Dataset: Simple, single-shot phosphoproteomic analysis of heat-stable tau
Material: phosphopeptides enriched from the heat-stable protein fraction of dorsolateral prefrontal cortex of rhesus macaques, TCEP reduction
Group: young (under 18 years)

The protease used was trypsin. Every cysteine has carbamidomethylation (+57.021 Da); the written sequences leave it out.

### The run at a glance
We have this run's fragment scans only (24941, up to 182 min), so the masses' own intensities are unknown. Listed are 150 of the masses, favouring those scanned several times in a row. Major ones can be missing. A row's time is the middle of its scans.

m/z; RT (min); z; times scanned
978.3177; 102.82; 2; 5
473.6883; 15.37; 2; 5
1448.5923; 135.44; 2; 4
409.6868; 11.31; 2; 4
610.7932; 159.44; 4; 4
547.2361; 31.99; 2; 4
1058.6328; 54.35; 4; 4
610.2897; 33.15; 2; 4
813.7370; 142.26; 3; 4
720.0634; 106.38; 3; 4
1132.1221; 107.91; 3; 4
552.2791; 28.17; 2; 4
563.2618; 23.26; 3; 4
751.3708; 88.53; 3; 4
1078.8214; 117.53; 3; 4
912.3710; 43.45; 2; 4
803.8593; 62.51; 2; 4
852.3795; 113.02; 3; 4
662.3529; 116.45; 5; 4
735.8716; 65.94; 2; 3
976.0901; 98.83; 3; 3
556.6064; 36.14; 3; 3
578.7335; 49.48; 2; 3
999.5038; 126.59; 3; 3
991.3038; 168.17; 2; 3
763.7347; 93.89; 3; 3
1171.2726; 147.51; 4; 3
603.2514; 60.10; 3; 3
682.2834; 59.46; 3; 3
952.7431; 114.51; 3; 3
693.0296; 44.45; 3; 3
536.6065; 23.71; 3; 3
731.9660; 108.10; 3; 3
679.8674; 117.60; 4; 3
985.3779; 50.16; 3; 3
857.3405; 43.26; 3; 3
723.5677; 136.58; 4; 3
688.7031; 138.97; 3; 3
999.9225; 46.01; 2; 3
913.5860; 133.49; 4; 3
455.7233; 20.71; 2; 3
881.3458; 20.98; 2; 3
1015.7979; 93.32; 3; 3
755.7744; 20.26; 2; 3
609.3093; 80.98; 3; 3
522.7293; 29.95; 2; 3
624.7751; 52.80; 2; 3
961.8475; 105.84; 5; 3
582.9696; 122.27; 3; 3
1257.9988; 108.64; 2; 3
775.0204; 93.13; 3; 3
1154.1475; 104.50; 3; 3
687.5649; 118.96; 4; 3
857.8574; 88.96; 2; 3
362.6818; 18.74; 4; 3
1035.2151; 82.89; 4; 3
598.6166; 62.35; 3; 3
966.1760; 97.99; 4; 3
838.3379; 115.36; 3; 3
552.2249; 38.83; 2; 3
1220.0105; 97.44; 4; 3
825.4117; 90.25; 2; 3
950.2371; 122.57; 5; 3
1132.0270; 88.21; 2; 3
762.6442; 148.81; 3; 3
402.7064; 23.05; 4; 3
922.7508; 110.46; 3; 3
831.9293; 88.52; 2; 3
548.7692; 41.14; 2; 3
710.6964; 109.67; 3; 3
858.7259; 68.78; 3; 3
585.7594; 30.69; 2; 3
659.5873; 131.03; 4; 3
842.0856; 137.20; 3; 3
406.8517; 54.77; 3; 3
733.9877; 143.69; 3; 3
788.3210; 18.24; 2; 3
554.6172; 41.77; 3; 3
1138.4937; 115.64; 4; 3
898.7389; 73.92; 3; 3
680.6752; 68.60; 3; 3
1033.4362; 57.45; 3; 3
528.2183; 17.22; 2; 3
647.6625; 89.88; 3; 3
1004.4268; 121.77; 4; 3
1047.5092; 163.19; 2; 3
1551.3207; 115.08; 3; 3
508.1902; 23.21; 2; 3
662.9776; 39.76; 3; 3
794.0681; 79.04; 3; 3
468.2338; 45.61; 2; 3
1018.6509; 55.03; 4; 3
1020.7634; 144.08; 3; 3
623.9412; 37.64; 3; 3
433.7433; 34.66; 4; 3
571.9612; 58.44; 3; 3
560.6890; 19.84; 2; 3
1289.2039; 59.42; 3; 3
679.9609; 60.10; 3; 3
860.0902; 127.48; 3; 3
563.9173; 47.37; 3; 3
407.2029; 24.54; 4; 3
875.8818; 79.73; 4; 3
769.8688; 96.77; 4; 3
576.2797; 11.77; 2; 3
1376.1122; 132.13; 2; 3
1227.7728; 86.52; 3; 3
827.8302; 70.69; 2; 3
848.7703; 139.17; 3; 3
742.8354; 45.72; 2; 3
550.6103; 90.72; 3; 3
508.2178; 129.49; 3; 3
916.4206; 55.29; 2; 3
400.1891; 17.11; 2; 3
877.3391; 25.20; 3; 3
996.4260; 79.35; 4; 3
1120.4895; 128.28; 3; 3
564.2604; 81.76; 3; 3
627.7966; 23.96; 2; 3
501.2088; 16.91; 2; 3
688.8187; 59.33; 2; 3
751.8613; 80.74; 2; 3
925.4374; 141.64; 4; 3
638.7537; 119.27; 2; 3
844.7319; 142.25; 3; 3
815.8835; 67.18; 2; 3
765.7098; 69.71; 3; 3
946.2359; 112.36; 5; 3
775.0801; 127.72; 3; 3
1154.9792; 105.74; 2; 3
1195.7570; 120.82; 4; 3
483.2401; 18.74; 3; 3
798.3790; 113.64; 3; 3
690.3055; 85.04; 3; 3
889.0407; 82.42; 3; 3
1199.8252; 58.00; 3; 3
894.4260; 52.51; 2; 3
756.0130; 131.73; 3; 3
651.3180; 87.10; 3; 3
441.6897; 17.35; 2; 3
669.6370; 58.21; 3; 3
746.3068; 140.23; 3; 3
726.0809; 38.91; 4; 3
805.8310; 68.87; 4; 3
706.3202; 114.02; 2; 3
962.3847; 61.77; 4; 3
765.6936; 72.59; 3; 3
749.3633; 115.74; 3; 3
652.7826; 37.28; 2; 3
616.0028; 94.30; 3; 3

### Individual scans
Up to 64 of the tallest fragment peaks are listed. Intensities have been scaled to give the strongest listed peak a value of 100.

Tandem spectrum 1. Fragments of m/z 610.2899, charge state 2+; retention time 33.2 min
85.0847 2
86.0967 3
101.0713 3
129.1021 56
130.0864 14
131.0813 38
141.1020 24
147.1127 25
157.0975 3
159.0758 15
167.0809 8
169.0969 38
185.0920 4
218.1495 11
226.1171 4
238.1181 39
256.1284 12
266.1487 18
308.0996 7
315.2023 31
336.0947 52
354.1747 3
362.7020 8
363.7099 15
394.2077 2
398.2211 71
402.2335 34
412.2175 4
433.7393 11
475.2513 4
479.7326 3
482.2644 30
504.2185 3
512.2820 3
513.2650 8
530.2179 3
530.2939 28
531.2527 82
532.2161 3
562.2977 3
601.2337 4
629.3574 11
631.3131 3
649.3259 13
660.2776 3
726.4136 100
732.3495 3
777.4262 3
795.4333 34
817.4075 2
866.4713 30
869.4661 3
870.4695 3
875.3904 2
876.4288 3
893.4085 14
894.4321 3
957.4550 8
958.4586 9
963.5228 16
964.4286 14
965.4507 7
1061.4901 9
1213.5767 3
Peak identities:
mz,ion
147.11,y1 +K
218.15,y2 +A
315.20,y3 +P
402.23,y4 +S
530.29,y5 +Q
629.36,y6 +V
726.41,y7 +P
363.71,y7++
893.41,y8 +S(ph)
1061.49,y10 +PA
531.25,y10++
159.08,b2 +SA
256.13,b3 +P
129.10,y1-H2O
130.09,y1-NH3
512.28,y5-H2O
513.27,y5-NH3
795.43,y8-H3PO4
875.39,y8-H2O
398.22,y8-H3PO4++
866.47,y9-H3PO4
433.74,y9-H3PO4++
963.52,y10-H3PO4
482.26,y10-H3PO4++
238.12,b3-H2O
131.08,a2
141.10,int. AP-CO
157.10,int. SP-CO
167.08,int. SP-H2O
169.10,int. AP
185.09,int. SP
336.09,int. PAS(ph)
412.22,int. PVQS
532.22,int. PAS(ph)PV
660.28,int. PAS(ph)PVQ
101.07,immonium Q
Call: SAPAS(ph)PVQSPAK
Conf.: 0.99

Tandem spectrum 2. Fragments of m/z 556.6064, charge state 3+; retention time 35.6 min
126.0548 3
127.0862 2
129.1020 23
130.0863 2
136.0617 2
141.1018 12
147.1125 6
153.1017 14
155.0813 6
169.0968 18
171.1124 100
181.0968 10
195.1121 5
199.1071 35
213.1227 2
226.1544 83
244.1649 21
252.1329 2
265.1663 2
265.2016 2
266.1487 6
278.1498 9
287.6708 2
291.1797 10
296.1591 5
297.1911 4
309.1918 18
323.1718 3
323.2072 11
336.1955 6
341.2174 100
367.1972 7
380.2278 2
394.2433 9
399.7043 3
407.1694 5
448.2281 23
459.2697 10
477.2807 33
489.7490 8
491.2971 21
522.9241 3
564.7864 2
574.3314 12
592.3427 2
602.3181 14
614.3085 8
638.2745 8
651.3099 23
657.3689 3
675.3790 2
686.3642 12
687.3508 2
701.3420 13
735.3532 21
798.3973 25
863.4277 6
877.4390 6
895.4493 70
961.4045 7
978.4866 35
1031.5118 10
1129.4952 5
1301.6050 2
Peak identities:
mz,ion
147.11,y1 +K
244.16,y2 +P
341.22,y3 +P
171.11,y3++
614.31,y6 +SGE
701.34,y7 +S
798.40,y8 +P
399.70,y8++
895.45,y9 +P
448.23,y9++
1301.61,y12 +PKT(ph)
651.31,y12++
735.35,y14++ +PA
522.92,y15+++ +P
199.11,b2 +TP
296.16,b3 +P
367.20,b4 +A
592.34,b6 +PK
129.10,y1-H2O
130.09,y1-NH3
226.15,y2-H2O
323.21,y3-H2O
877.44,y9-H2O
978.49,y10-H3PO4
489.75,y10-H3PO4++
602.32,y12-H3PO4++
686.36,y14-H3PO4++
181.10,b2-H2O
278.15,b3-H2O
574.33,b6-H2O
287.67,b6-H2O++
675.38,b7-H3PO4
141.10,int. PA-CO
169.10,int. PA
195.11,int. PP
266.15,int. PPA
297.19,int. APK
394.24,int. PAPK
407.17,int. PKT(ph)
491.30,int. PPAPK
Call: TPPAPKT(ph)PPSSGEPPK
Conf.: 0.99

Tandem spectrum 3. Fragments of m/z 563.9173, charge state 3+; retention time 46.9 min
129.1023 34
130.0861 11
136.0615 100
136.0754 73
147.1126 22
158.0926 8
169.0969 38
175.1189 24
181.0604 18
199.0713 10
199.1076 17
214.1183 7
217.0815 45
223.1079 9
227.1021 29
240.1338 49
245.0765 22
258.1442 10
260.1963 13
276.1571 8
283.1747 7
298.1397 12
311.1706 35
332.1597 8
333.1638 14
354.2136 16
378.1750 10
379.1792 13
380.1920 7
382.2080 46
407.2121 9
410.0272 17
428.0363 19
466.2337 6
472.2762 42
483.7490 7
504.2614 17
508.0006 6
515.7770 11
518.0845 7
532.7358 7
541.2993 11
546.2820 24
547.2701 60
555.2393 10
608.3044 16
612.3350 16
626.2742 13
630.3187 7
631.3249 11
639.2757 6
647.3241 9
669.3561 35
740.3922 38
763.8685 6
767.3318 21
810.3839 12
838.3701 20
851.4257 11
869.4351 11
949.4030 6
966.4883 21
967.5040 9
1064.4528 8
Peak identities:
mz,ion
147.11,y1 +K
276.16,y2 +E
472.28,y4 +PV
639.28,y5 +S(ph)
767.33,y7 +GA
838.37,y8 +A
532.74,y10++ +PE
245.08,b2 +DE
555.24,b6
626.27,b7 +A
129.10,y1-H2O
130.09,y1-NH3
258.14,y2-H2O
541.30,y5-H3PO4
612.34,y6-H3PO4
669.36,y7-H3PO4
740.39,y8-H3PO4
869.44,y9-H3PO4
949.40,y9-H2O
966.49,y10-H3PO4
483.75,y10-H3PO4++
217.08,a2
214.12,int. AAA
240.13,int. PAA
298.14,int. EPA
311.17,int. PAAA
382.21,int. PAAAA
Call: DEPAAAAPEAGAS(ph)PVEK
Conf.: 0.99

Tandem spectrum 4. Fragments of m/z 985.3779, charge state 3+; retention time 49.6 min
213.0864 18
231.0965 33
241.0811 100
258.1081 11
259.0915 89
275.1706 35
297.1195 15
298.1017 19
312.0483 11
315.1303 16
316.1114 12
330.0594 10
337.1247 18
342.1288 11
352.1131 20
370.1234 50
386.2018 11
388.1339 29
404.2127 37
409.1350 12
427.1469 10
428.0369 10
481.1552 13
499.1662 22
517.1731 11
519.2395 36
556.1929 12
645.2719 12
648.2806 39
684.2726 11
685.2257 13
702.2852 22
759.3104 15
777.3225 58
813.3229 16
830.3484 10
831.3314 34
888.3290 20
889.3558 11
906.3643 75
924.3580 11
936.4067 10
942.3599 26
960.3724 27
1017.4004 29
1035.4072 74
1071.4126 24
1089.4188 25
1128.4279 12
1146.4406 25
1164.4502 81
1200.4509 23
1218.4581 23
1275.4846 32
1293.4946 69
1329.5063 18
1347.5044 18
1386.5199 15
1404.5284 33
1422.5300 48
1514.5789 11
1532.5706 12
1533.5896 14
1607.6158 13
Peak identities:
mz,ion
275.17,y3 +GAK
404.21,y4 +E
519.24,y5 +D
648.28,y6 +E
777.32,y7 +E
906.36,y8 +E
1035.41,y9 +E
1164.45,y10 +E
1293.49,y11 +E
1422.53,y12 +E
1607.62,y14 +GQ
259.09,b2 +EE
388.13,b3 +E
517.17,b4 +E
831.33,b7 +GEK
960.37,b8 +E
1089.42,b9 +E
1218.46,b10 +E
1347.50,b11 +E
1404.53,b12 +G
1532.57,b13 +Q
386.20,y4-H2O
759.31,y7-H2O
1017.40,y9-H2O
1146.44,y10-H2O
1275.48,y11-H2O
241.08,b2-H2O
370.12,b3-H2O
499.17,b4-H2O
685.23,b6-H2O
813.32,b7-H2O
942.36,b8-H2O
1071.41,b9-H2O
1200.45,b10-H2O
1386.52,b12-H2O
1514.58,b13-H2O
231.10,a2
258.11,int. QE
297.12,int. EGQ-H2O
298.10,int. EEG-H2O
315.13,int. EGQ
316.11,int. EEG
Call: EEEEGEKEEEEGQEEEEEEEDEGAK
Conf.: 0.99

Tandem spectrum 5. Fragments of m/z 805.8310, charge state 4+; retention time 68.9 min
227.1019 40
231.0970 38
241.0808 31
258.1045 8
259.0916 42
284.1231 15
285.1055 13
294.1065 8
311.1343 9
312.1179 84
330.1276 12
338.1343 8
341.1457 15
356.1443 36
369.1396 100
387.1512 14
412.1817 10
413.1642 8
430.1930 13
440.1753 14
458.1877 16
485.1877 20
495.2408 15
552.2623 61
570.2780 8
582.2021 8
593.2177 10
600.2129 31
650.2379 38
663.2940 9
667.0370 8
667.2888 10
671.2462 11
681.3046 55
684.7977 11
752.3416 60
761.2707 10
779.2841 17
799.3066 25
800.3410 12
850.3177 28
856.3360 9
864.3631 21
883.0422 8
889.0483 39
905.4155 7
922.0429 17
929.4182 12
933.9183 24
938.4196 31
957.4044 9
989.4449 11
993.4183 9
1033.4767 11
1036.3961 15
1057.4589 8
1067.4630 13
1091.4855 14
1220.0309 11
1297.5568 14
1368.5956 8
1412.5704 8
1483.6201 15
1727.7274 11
Peak identities:
mz,ion
593.22,y5
650.24,y6 +G
779.28,y7 +E
850.32,y8 +A
1036.40,y9 +W
259.09,b2 +EE
330.13,b3 +A
387.15,b4 +G
458.19,b5 +A
495.24,y5-H3PO4
552.26,y6-H3PO4
681.30,y7-H3PO4
761.27,y7-H2O
752.34,y8-H3PO4
938.42,y9-H3PO4
1067.46,y10-H3PO4
1297.56,y12-H3PO4
1412.57,y13-H3PO4
1483.62,y14-H3PO4
905.42,y17-H3PO4++
933.92,y18-H3PO4++
1220.03,y23-H3PO4++
1368.60,y26-H3PO4++
241.08,b2-H2O
312.12,b3-H2O
369.14,b4-H2O
440.18,b5-H2O
231.10,a2
430.19,a5
227.10,int. PE
338.13,int. PEE-H2O
356.14,int. PEE
485.19,int. PEEE
600.21,int. PEEED
671.25,int. PEEEDA
Call: EEAGAPEEEDAQGPTKADTEEWAEGGGHS(ph)R
Conf.: 0.99

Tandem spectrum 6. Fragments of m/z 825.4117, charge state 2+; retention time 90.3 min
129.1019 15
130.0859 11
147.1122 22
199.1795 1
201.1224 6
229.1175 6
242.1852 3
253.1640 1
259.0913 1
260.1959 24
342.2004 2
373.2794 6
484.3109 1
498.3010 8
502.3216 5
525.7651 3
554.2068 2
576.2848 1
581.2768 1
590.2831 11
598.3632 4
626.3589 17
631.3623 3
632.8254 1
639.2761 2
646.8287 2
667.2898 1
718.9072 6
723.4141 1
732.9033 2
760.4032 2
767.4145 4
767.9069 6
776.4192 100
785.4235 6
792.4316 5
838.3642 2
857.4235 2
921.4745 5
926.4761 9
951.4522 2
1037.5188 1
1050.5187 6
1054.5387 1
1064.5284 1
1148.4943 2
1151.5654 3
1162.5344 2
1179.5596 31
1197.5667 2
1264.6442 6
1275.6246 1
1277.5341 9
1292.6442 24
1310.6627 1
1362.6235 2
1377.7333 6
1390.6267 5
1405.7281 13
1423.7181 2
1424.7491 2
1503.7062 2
Peak identities:
mz,ion
147.11,y1 +K
260.20,y2 +I
373.28,y3 +I
502.32,y4 +E
631.36,y5 +E
760.40,y6 +E
229.12,b2 +DI
342.20,b3 +I
498.30,b4 +R
626.36,b5 +Q
723.41,b6 +P
1148.49,b9 +S(ph)EE
1277.53,b10 +E
639.28,b10++
1390.63,b11 +I
1503.71,b12 +I
129.10,y1-H2O
130.09,y1-NH3
242.19,y2-H2O
484.31,y4-H2O
926.48,y8-H3PO4
1054.54,y9-H3PO4
718.91,y12-H3PO4++
792.43,b7-H3PO4
921.47,b8-H3PO4
1050.52,b9-H3PO4
525.77,b9-H3PO4++
1179.56,b10-H3PO4
590.28,b10-H3PO4++
1292.64,b11-H3PO4
646.83,b11-H3PO4++
1405.73,b12-H3PO4
201.12,a2
598.36,a5
1362.62,a11
776.42,parent-H3PO4++
259.09,int. EE
Call: DIIRQPS(ph)EEEIIK
Conf.: 0.99

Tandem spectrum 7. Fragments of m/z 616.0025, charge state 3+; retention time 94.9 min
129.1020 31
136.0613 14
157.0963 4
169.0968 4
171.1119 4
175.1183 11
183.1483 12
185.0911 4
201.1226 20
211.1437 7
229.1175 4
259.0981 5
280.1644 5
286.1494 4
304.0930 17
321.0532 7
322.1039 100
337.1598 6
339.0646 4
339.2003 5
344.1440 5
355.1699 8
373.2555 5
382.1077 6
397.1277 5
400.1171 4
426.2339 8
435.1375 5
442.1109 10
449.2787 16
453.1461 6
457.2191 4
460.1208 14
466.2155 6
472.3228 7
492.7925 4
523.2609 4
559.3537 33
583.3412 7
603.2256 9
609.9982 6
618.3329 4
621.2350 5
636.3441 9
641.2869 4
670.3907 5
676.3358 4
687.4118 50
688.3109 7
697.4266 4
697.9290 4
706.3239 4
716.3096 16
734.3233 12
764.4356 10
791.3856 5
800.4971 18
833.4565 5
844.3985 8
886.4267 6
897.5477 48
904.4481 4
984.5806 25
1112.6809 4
Peak identities:
mz,ion
175.12,y1 +R
373.26,y3 +VV
472.32,y4 +V
559.35,y5 +S
687.41,y6 +Q
800.50,y7 +L
897.55,y8 +P
449.28,y8++
984.58,y9 +S
492.79,y9++
1112.68,y10 +K
697.43,y13++ +PAL
286.15,b2 +ER
453.15,b3 +S(ph)
621.24,b5 +PA
734.32,b6 +L
670.39,y6-NH3
355.17,b3-H3PO4
435.14,b3-H2O
523.26,b5-H3PO4
603.23,b5-H2O
636.34,b6-H3PO4
716.31,b6-H2O
764.44,b7-H3PO4
844.40,b7-H2O
426.23,b8-H3PO4++
466.22,b8-H2O++
706.32,a6
583.34,parent-H3PO4+++
610.00,parent-H2O+++
157.10,int. SP-CO
169.10,int. PA
183.15,int. PL-CO
185.09,int. SP
211.14,int. PL
339.20,int. PLQ
697.93,y13++ 13C
Call: ERS(ph)PALKSPLQSVVVR
Conf.: 0.99

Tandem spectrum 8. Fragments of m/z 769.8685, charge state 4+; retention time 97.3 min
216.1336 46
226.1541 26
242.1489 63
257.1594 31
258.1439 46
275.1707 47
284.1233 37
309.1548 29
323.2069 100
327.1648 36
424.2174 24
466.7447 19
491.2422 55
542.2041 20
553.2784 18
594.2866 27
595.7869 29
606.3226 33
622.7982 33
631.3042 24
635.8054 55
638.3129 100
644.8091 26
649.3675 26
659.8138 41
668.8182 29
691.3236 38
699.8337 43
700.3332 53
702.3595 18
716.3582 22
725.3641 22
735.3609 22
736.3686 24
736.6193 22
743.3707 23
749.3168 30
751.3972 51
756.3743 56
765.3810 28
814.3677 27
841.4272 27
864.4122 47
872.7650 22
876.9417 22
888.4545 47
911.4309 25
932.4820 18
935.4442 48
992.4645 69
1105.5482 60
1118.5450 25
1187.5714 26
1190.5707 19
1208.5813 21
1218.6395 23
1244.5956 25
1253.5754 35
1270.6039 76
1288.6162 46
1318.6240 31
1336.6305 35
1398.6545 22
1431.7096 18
Peak identities:
mz,ion
275.17,y2 +QK
491.24,y4 +SE
638.31,y5 +F
751.40,y6 +I
888.45,y7 +H
1118.55,y9 +TE
814.37,y13++
911.43,y24+++
1208.58,b11
1336.63,b13 +AG
668.82,b13++
725.36,b14++ +I
257.16,y2-H2O
258.14,y2-NH3
1187.57,y10-H3PO4
594.29,y10-H3PO4++
1288.62,y11-H3PO4
644.81,y11-H3PO4++
749.32,y12-NH3++
765.38,y13-H3PO4++
327.16,b3-H2O
424.22,b4-H2O
649.37,b6-H2O
932.48,b9-H2O
466.74,b9-H2O++
1190.57,b11-H2O
595.79,b11-H2O++
631.30,b12-H2O++
1318.62,b13-H2O
659.81,b13-H2O++
1431.71,b14-H2O
716.36,b14-H2O++
216.13,int. SK
226.15,int. KP
242.15,int. IQ
284.12,int. PAD
323.21,int. KPP
542.20,int. PADEE
606.32,int. PPKPAD
Call: ESKPPKPADEEAGIIQTS(ph)TEHIFSEQK
Conf.: 0.85
Lower-ranked matches: something else, probability 0.15

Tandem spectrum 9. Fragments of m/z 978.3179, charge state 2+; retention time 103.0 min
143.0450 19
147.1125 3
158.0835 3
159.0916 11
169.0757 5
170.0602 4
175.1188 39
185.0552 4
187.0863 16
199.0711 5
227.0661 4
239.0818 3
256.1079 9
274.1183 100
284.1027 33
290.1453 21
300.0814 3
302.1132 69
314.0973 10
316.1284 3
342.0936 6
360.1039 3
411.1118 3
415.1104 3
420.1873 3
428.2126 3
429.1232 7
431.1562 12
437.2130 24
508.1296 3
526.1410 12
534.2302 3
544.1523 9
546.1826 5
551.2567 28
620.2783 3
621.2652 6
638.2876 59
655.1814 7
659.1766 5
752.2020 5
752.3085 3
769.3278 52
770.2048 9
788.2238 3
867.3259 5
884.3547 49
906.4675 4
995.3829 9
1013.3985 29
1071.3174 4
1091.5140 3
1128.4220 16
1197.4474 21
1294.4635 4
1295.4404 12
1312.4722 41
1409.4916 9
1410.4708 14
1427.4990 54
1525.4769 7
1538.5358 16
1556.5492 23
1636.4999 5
Peak identities:
mz,ion
175.12,y1 +R
290.15,y2 +D
437.21,y3 +F
551.26,y4 +N
638.29,y5 +S
769.33,y6 +M
884.35,y7 +D
1013.40,y8 +E
1128.42,y9 +D
1525.48,y12 +DDS(ph)
302.11,b2 +DW
431.16,b3 +E
546.18,b4 +D
420.19,y3-NH3
534.23,y4-NH3
620.28,y5-H2O
621.27,y5-NH3
752.31,y6-NH3
867.33,y7-NH3
995.38,y8-H2O
1197.45,y10-H3PO4
1312.47,y11-H3PO4
1427.50,y12-H3PO4
1556.55,y13-H3PO4
1636.50,y13-H2O
284.10,b2-H2O
274.12,a2
316.13,int. WE
342.09,int. EDD-H2O
360.10,int. EDD
159.09,immonium W
Call: DWEDDS(ph)DEDMSNFDR
Conf.: 0.99

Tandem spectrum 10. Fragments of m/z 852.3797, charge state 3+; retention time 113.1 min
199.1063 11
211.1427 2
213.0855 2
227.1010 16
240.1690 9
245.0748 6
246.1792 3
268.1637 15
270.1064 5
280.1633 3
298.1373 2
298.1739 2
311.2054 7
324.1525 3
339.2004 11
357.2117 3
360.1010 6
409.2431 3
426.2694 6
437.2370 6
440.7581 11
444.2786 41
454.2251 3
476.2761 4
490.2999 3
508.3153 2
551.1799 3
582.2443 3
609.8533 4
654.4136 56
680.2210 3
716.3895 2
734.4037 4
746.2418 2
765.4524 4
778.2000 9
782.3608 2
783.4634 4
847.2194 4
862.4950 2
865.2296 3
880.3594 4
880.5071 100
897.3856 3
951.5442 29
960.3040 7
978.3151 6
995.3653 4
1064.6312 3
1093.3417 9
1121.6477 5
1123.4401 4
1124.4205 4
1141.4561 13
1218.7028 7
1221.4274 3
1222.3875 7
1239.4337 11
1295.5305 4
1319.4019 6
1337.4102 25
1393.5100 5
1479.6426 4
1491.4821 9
Peak identities:
mz,ion
246.18,y2 +VK
444.28,y4 +PT
654.41,y6 +PL
880.51,y8 +PE
440.76,y8++
951.54,y9 +A
476.28,y9++
1064.63,y10 +L
1121.65,y11 +G
1218.70,y12 +P
609.85,y12++
778.20,b6
865.23,b7 +S
978.32,b8 +L
1093.34,b9 +D
1222.39,b10 +E
1337.41,b11 +D
1491.48,b13 +PG
746.24,b13++
426.27,y4-H2O
765.45,y7-H2O
862.50,y8-H2O
551.18,b5-H3PO4
680.22,b6-H3PO4
847.22,b7-H2O
960.30,b8-H2O
995.37,b9-H3PO4
1239.43,b11-H3PO4
1319.40,b11-H2O
1393.51,b13-H3PO4
199.11,int. PT
211.14,int. PL
213.09,int. DP
227.10,int. PE
245.07,int. DE
268.16,int. PGL
270.11,int. DPG
280.16,int. PTV-H2O
298.14,int. APE
298.17,int. PTV
324.15,int. PEP
339.20,int. PGLA
360.10,int. DED
409.24,int. PLPT
437.24,int. PEPL
Call: KGS(ph)S(ph)EESLDEDPGLAPEPLPTVK
Conf.: 0.99

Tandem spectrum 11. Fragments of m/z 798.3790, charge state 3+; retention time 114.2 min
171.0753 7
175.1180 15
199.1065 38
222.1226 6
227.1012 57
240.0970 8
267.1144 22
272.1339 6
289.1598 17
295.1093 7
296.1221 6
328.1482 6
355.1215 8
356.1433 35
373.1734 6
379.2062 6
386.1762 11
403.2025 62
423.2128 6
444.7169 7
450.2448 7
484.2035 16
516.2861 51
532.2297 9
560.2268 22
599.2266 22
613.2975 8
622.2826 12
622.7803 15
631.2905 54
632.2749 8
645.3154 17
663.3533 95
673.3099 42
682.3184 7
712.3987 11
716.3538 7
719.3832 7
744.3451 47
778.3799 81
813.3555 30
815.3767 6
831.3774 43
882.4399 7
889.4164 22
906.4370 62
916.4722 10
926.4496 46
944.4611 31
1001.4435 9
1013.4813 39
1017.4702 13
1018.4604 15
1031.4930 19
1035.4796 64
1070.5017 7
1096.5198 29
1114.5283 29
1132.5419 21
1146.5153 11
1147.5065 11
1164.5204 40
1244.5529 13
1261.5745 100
Peak identities:
mz,ion
175.12,y1 +R
289.16,y2 +N
403.20,y3 +N
516.29,y4 +I
663.35,y5 +F
778.38,y6 +D
906.44,y7 +Q
1035.48,y8 +E
1164.52,y9 +E
1261.57,y10 +P
631.29,y10++
295.11,b2 +MY
560.23,b5 +GAH
673.31,b6 +L
744.35,b7 +A
831.38,b8 +S
944.46,b9 +I
1031.49,b10 +S
1132.54,b11 +T
272.13,y2-NH3
386.18,y3-NH3
889.42,y7-NH3
444.72,y7-H2O++
1017.47,y8-H2O
1018.46,y8-NH3
1146.52,y9-H2O
1244.55,y10-NH3
622.28,y10-H2O++
622.78,y10-NH3++
926.45,b9-H2O
1013.48,b10-H2O
1114.53,b11-H2O
267.11,a2
532.23,a5
645.32,a6
716.35,a7
916.47,a9
199.11,int. TP
227.10,int. PE
328.15,int. TPE
356.14,int. PEE
379.21,int. GAHL
484.20,int. PEEQ
599.23,int. PEEQD
Call: MYGAHLASISTPEEQDFINNR
Conf.: 0.99

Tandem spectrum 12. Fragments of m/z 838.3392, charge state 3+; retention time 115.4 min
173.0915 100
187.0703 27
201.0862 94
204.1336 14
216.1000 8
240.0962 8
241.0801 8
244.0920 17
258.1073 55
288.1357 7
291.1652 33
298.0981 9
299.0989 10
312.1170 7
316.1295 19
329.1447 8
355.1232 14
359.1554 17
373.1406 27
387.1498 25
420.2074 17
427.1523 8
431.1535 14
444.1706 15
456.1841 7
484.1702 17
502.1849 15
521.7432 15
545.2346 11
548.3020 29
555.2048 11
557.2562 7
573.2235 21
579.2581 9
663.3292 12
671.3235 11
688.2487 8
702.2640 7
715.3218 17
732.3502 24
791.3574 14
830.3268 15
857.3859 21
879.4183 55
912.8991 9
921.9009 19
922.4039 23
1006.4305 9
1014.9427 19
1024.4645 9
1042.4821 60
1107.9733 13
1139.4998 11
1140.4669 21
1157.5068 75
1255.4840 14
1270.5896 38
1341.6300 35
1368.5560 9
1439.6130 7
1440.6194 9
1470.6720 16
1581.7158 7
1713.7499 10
Peak identities:
mz,ion
204.13,y2 +GK
291.17,y3 +S
420.21,y4 +E
548.30,y5 +K
663.33,y6 +D
830.33,y7 +S(ph)
1140.47,y9 +YF
1255.48,y10 +D
1368.56,y11 +L
1439.61,y12 +A
201.09,b2 +AE
258.11,b3 +G
387.15,b4 +E
573.22,b5 +W
702.26,b6 +E
732.35,y7-H3PO4
879.42,y8-H3PO4
1042.48,y9-H3PO4
521.74,y9-H3PO4++
1157.51,y10-H3PO4
579.26,y10-H3PO4++
1270.59,y11-H3PO4
1341.63,y12-H3PO4
671.32,y12-H3PO4++
1470.67,y13-H3PO4
1713.75,y15-H3PO4
857.39,y15-H3PO4++
921.90,y16-H3PO4++
1014.94,y17-H3PO4++
1107.97,y19-H3PO4++
240.10,b3-H2O
173.09,a2
359.16,a4
545.23,a5
187.07,int. EG
244.09,int. DQ
288.14,int. EW-CO
316.13,int. EW
329.14,int. QEA
431.15,int. WED
444.17,int. DQEA
922.40,y16-H3PO4++ 13C
1440.62,y12 13C
Call: AEGEWEDQEALDYFS(ph)DKESGK
Conf.: 0.99

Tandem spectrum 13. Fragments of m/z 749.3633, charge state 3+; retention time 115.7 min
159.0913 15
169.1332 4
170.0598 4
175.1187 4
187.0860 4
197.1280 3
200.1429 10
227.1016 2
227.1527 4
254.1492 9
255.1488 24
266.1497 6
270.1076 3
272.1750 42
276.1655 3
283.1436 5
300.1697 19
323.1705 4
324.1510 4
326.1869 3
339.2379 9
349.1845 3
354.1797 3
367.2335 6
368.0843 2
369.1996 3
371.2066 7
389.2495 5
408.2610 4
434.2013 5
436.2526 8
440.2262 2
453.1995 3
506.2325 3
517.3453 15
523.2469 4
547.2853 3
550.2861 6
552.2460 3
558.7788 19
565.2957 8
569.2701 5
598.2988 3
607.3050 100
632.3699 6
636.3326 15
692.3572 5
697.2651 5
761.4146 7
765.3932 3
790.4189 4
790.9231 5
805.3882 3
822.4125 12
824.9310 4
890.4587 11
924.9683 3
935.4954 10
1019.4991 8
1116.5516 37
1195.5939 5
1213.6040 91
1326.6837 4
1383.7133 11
Peak identities:
mz,ion
175.12,y1 +R
276.17,y2 +T
389.25,y3 +L
517.35,y4 +K
632.37,y5 +D
761.41,y6 +E
890.46,y7 +E
1019.50,y8 +E
1116.55,y9 +P
558.78,y9++
1213.60,y10 +P
607.31,y10++
1326.68,y11 +L
1383.71,y12 +G
692.36,y12++
790.42,y14++ +PV
300.17,b2 +WL
371.21,b3 +A
1195.59,y10-H2O
598.30,y10-H2O++
824.93,y15-H3PO4++
924.97,y17-H3PO4++
569.27,b5-H3PO4
765.39,b7-H3PO4
822.41,b8-H3PO4
935.50,b9-H3PO4
272.18,a2
169.13,int. PV-CO
197.13,int. PV
227.10,int. PE
254.15,int. PVG
367.23,int. PVGL
368.08,int. AES(ph)
453.20,int. PPEE
697.27,int. PPEEED
159.09,immonium W
790.92,y14++ 13C
Call: WLAES(ph)PVGLPPEEEDKLTR
Conf.: 0.99

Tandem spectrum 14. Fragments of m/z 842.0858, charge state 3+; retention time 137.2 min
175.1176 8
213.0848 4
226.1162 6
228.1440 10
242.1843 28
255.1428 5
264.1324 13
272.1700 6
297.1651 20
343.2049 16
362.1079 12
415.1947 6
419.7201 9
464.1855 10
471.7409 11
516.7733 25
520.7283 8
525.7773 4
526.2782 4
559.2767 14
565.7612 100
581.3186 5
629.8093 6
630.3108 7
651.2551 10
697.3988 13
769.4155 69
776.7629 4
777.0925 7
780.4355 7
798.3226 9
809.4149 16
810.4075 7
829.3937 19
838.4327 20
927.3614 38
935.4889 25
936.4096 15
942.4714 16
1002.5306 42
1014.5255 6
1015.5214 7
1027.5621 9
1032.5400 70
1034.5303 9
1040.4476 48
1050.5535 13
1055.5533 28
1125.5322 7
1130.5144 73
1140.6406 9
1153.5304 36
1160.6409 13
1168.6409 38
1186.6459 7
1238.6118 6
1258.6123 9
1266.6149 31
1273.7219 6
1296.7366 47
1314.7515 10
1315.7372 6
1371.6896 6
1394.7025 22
Peak identities:
mz,ion
175.12,y1 +R
272.17,y2 +P
343.20,y3 +A
559.28,y5 +SE
769.42,y7 +PI
936.41,y8 +S(ph)
1130.51,y10 +PP
565.76,y10++
1258.61,y11 +K
629.81,y11++
1371.69,y12 +L
228.14,b2 +RA
651.26,b6
798.32,b7 +F
927.36,b8 +E
464.19,b8++
1040.45,b9 +L
520.73,b9++
1153.53,b10 +I
1266.61,b11 +L
1394.70,b12 +K
255.14,y2-NH3
838.43,y8-H3PO4
419.72,y8-H3PO4++
935.49,y9-H3PO4
1032.54,y10-H3PO4
516.77,y10-H3PO4++
1160.64,y11-H3PO4
1273.72,y12-H3PO4
297.17,b3-H3PO4
829.39,b8-H3PO4
415.19,b8-H3PO4++
942.47,b9-H3PO4
471.74,b9-H3PO4++
1055.55,b10-H3PO4
1168.64,b11-H3PO4
1296.74,b12-H3PO4
697.40,b13-H3PO4++
1125.53,a10
1238.61,a11
809.41,parent-H3PO4+++
242.18,int. LK
362.11,int. PPS(ph)
630.31,y11++ 13C
Call: RAS(ph)GQAFELILKPPS(ph)PISEAPR
Conf.: 0.99

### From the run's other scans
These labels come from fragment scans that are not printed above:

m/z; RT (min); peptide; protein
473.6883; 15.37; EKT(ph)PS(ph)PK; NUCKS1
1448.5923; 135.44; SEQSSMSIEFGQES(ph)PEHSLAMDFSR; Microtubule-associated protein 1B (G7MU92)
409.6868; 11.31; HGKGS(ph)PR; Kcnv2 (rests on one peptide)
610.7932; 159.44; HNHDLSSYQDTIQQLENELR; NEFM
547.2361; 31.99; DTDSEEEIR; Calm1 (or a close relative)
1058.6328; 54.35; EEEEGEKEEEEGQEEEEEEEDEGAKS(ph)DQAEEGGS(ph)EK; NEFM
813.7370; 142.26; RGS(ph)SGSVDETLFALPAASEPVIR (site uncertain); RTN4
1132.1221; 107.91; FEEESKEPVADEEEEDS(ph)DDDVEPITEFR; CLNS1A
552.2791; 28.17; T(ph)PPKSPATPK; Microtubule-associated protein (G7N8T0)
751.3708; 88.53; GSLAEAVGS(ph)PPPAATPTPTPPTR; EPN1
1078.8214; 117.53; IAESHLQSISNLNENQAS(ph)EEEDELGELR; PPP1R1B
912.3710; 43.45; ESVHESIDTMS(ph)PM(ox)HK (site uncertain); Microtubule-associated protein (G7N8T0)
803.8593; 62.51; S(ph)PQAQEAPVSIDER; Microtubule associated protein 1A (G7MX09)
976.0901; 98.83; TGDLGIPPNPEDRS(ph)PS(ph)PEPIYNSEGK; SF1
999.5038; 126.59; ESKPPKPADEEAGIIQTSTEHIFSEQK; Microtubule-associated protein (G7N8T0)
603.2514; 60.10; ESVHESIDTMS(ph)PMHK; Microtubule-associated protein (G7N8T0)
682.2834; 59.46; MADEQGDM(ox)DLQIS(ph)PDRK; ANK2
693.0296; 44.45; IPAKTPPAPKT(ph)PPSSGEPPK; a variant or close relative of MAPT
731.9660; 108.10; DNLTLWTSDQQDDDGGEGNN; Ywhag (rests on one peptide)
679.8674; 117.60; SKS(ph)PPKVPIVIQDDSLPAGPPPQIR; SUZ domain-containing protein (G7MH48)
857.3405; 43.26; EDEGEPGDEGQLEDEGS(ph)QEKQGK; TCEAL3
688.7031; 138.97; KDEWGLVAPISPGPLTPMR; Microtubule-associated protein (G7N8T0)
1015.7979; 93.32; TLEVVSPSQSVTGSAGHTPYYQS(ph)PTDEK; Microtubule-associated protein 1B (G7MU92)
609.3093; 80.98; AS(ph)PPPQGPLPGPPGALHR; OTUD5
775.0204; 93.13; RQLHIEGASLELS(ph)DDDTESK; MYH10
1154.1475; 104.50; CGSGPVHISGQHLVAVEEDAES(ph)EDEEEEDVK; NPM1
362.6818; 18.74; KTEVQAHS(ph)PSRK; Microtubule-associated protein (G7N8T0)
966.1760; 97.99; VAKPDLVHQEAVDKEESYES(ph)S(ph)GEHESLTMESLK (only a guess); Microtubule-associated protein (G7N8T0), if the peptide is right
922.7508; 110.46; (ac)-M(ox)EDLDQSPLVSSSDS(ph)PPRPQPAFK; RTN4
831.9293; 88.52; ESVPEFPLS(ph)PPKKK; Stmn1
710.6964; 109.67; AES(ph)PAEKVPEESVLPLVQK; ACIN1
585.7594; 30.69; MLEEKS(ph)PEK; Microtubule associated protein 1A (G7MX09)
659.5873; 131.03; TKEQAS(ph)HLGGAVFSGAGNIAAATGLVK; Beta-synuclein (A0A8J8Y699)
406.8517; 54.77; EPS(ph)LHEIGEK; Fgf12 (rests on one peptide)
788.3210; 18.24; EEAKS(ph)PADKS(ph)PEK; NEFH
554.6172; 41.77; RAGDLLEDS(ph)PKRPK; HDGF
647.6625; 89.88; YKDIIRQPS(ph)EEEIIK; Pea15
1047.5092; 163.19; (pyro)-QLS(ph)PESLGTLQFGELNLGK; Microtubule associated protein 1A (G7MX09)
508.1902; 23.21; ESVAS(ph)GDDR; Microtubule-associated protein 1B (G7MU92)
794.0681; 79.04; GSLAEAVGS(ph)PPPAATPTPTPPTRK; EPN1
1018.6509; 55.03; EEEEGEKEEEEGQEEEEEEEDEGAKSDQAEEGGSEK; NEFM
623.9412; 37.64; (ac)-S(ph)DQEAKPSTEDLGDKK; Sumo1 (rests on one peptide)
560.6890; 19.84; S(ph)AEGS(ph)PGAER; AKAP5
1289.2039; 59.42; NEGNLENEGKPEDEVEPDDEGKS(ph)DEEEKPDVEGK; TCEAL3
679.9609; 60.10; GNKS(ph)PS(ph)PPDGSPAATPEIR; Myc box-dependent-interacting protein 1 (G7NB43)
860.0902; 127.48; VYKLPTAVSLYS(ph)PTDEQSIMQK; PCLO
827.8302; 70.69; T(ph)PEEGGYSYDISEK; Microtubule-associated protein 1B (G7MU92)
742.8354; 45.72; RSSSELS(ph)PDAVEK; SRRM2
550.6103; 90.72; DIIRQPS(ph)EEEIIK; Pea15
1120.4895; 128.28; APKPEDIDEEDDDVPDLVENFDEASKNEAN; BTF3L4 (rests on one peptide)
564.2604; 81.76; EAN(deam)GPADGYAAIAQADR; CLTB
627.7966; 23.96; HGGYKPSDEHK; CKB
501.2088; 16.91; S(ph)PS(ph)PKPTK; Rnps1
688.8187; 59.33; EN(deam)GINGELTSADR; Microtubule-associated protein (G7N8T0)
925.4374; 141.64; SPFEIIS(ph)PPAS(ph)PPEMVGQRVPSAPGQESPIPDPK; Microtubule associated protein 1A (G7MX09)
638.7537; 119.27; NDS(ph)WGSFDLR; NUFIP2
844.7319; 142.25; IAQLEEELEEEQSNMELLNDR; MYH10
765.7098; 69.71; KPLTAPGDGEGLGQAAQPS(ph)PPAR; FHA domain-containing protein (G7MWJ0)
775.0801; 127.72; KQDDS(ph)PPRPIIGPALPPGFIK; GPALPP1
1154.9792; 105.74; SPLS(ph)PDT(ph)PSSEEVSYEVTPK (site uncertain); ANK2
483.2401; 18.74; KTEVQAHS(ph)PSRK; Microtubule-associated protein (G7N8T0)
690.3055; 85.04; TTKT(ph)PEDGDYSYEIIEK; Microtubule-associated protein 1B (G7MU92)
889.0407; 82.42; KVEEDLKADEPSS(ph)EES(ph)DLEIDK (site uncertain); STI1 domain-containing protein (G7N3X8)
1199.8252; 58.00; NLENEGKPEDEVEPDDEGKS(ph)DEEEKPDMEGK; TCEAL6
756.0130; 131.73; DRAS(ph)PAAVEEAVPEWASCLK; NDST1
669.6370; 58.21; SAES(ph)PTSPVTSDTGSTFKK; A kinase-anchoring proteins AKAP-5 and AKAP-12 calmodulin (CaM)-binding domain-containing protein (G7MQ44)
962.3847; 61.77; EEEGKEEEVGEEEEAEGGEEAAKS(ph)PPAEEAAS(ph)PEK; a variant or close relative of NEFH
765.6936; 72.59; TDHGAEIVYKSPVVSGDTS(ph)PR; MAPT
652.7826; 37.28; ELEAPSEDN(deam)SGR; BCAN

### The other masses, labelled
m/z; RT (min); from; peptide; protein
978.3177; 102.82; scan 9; DWEDDS(ph)DEDMSNFDR; Ptges3
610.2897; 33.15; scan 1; SAPAS(ph)PVQSPAK; ADD2
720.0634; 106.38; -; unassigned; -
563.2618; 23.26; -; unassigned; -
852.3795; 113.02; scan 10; KGS(ph)S(ph)EESLDEDPGLAPEPLPTVK; ANK2
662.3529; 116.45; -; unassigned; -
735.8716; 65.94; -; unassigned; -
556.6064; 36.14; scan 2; TPPAPKT(ph)PPSSGEPPK; a variant or close relative of MAPT
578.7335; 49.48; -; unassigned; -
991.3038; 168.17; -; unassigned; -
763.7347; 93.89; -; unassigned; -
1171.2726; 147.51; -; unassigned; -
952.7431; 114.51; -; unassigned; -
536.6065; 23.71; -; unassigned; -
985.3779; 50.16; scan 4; EEEEGEKEEEEGQEEEEEEEDEGAK; NEFM
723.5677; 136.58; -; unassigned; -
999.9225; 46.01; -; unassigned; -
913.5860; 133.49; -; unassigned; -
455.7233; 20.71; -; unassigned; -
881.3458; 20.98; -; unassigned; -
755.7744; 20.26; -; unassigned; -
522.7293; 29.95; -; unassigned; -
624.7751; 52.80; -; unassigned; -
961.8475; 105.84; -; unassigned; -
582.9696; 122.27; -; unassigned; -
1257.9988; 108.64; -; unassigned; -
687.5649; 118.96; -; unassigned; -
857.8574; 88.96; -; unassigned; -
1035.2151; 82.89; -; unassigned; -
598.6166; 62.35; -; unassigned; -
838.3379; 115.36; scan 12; AEGEWEDQEALDYFS(ph)DKESGK; BCLAF1
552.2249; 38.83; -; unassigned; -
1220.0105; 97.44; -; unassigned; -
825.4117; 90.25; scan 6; DIIRQPS(ph)EEEIIK; Pea15
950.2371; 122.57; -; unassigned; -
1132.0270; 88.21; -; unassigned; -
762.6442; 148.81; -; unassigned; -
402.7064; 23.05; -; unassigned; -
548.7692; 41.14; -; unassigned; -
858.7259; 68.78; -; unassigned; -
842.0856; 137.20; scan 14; RAS(ph)GQAFELILKPPS(ph)PISEAPR; STMN2
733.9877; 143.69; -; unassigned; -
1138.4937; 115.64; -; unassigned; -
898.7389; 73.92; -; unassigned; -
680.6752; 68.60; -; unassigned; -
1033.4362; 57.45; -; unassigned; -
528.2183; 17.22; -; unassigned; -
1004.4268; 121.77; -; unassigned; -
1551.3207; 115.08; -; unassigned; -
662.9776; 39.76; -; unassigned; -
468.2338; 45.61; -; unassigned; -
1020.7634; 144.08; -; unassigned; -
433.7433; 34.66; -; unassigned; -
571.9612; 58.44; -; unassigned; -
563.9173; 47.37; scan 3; DEPAAAAPEAGAS(ph)PVEK; MARCKS
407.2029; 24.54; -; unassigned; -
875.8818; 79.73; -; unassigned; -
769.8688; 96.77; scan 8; ESKPPKPADEEAGIIQTS(ph)TEHIFSEQK; Microtubule-associated protein (G7N8T0)
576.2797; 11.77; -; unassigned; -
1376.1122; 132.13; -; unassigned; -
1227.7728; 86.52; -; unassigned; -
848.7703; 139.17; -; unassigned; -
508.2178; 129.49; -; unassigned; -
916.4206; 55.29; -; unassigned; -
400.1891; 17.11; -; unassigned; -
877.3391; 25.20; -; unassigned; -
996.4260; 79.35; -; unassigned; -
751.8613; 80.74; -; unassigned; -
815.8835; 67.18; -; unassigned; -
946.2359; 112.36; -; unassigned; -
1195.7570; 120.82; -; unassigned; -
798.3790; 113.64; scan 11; MYGAHLASISTPEEQDFINNR; BCAN
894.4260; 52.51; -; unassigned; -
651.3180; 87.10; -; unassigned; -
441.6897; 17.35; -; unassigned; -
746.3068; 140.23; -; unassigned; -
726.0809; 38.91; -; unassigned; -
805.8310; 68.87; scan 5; EEAGAPEEEDAQGPTKADTEEWAEGGGHS(ph)R; CHGB
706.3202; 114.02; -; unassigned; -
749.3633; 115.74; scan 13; WLAES(ph)PVGLPPEEEDKLTR; Microtubule associated protein 1A (G7MX09)
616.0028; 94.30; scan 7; ERS(ph)PALKSPLQSVVVR; THRAP3

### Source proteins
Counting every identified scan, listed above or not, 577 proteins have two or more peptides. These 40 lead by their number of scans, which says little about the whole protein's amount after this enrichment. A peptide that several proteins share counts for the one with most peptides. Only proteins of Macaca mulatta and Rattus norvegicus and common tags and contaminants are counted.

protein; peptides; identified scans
Microtubule-associated protein (EGK_04746, G7N8T0); 125; 825
Microtubule-associated protein 1B (EGK_16567, G7MU92); 114; 820
ATPase inhibitor, mitochondrial (ATP5IF1, F6ZXX7); 4; 796
Microtubule associated protein 1A (EGK_17426, G7MX09); 92; 616
Microtubule-associated protein tau (MAPT, P57786); 45; 398
Neurofilament medium polypeptide (NEFM, F6XT64); 58; 335
Ankyrin 2 (ANK2, F7H4E8); 80; 260
Stathmin (Stmn1, P13668, Rattus norvegicus); 25; 255
Nuclear casein kinase and cyclin dependent kinase substrate 1 (NUCKS1, A0A5F7ZFR6); 25; 229
Bassoon presynaptic cytomatrix protein (BSN, F7G7A7); 47; 218
Neuromodulin (EGK_11312, G7MKD0); 36; 218
Neurofilament heavy polypeptide (NEFH, A0A5F7ZGF5); 42; 167
A kinase-anchoring proteins AKAP-5 and AKAP-12 calmodulin (CaM)-binding domain-containing protein (EGK_15252, G7MQ44); 42; 139
Reticulon (RTN4, F6UZQ6); 17; 132
Serine/arginine repetitive matrix 2 (SRRM2, A0A1D5RIX1); 61; 127
Creatine kinase B-type (CKB, A0A1D5RHN0); 11; 117
Calmodulin-1 (Calm1, P0DP29, Rattus norvegicus); 13; 116
Dematin (DMTN, I0FPW9); 19; 105
Elongation factor 1-beta (EEF1B2, I0FGN5); 7; 101
Adducin 2 (ADD2, F7CGX1); 22; 93
Syntaxin-1B (Stx1b, P61265, Rattus norvegicus); 4; 92
AHNAK nucleoprotein (AHNAK, F6S2X3); 49; 87
Protein piccolo (PCLO, F7HKA9); 30; 85
Secretogranin-1 (CHGB, A0A5F8A667); 26; 85
SH3-containing GRB2-like protein 3-interacting protein 1 (SGIP1, F7HM60); 17; 85
Synaptosomal-associated protein 25 (SNAP25, P60877); 23; 77
Microtubule-associated protein (MAP4, F7BEU8); 18; 75
Serine/arginine repetitive matrix protein 1 (SRRM1, F7FWH8); 36; 74
Myristoylated alanine-rich C-kinase substrate (MARCKS, A0A1D5Q102); 14; 72
Transcription elongation factor A like 5 (TCEAL5, F6XD25); 10; 70
Nucleophosmin (NPM1, F7AWJ2); 12; 69
Transcription elongation factor A protein-like 3 (TCEAL3, H9FQJ4); 13; 67
Myc box-dependent-interacting protein 1 (EGK_05768, G7NB43); 6; 65
Transcription elongation factor A like 6 (TCEAL6, F6V1R2); 9; 64
Apoptotic chromatin condensation inducer in the nucleus (ACIN1, A0A1D5QZ94); 21; 62
Src substrate cortactin (CTTN, A0A1D5RDP4); 13; 61
Paralemmin-1 (PALM, A0A1D5QN16); 13; 60
Hyaluronan/mRNA-binding protein domain-containing protein (EGK_00864, G7MHJ1); 8; 56
Heparin binding growth factor (HDGF, H9EWD6); 12; 55
Superoxide dismutase [Cu-Zn] (SOD1, Q8HXQ0); 9; 55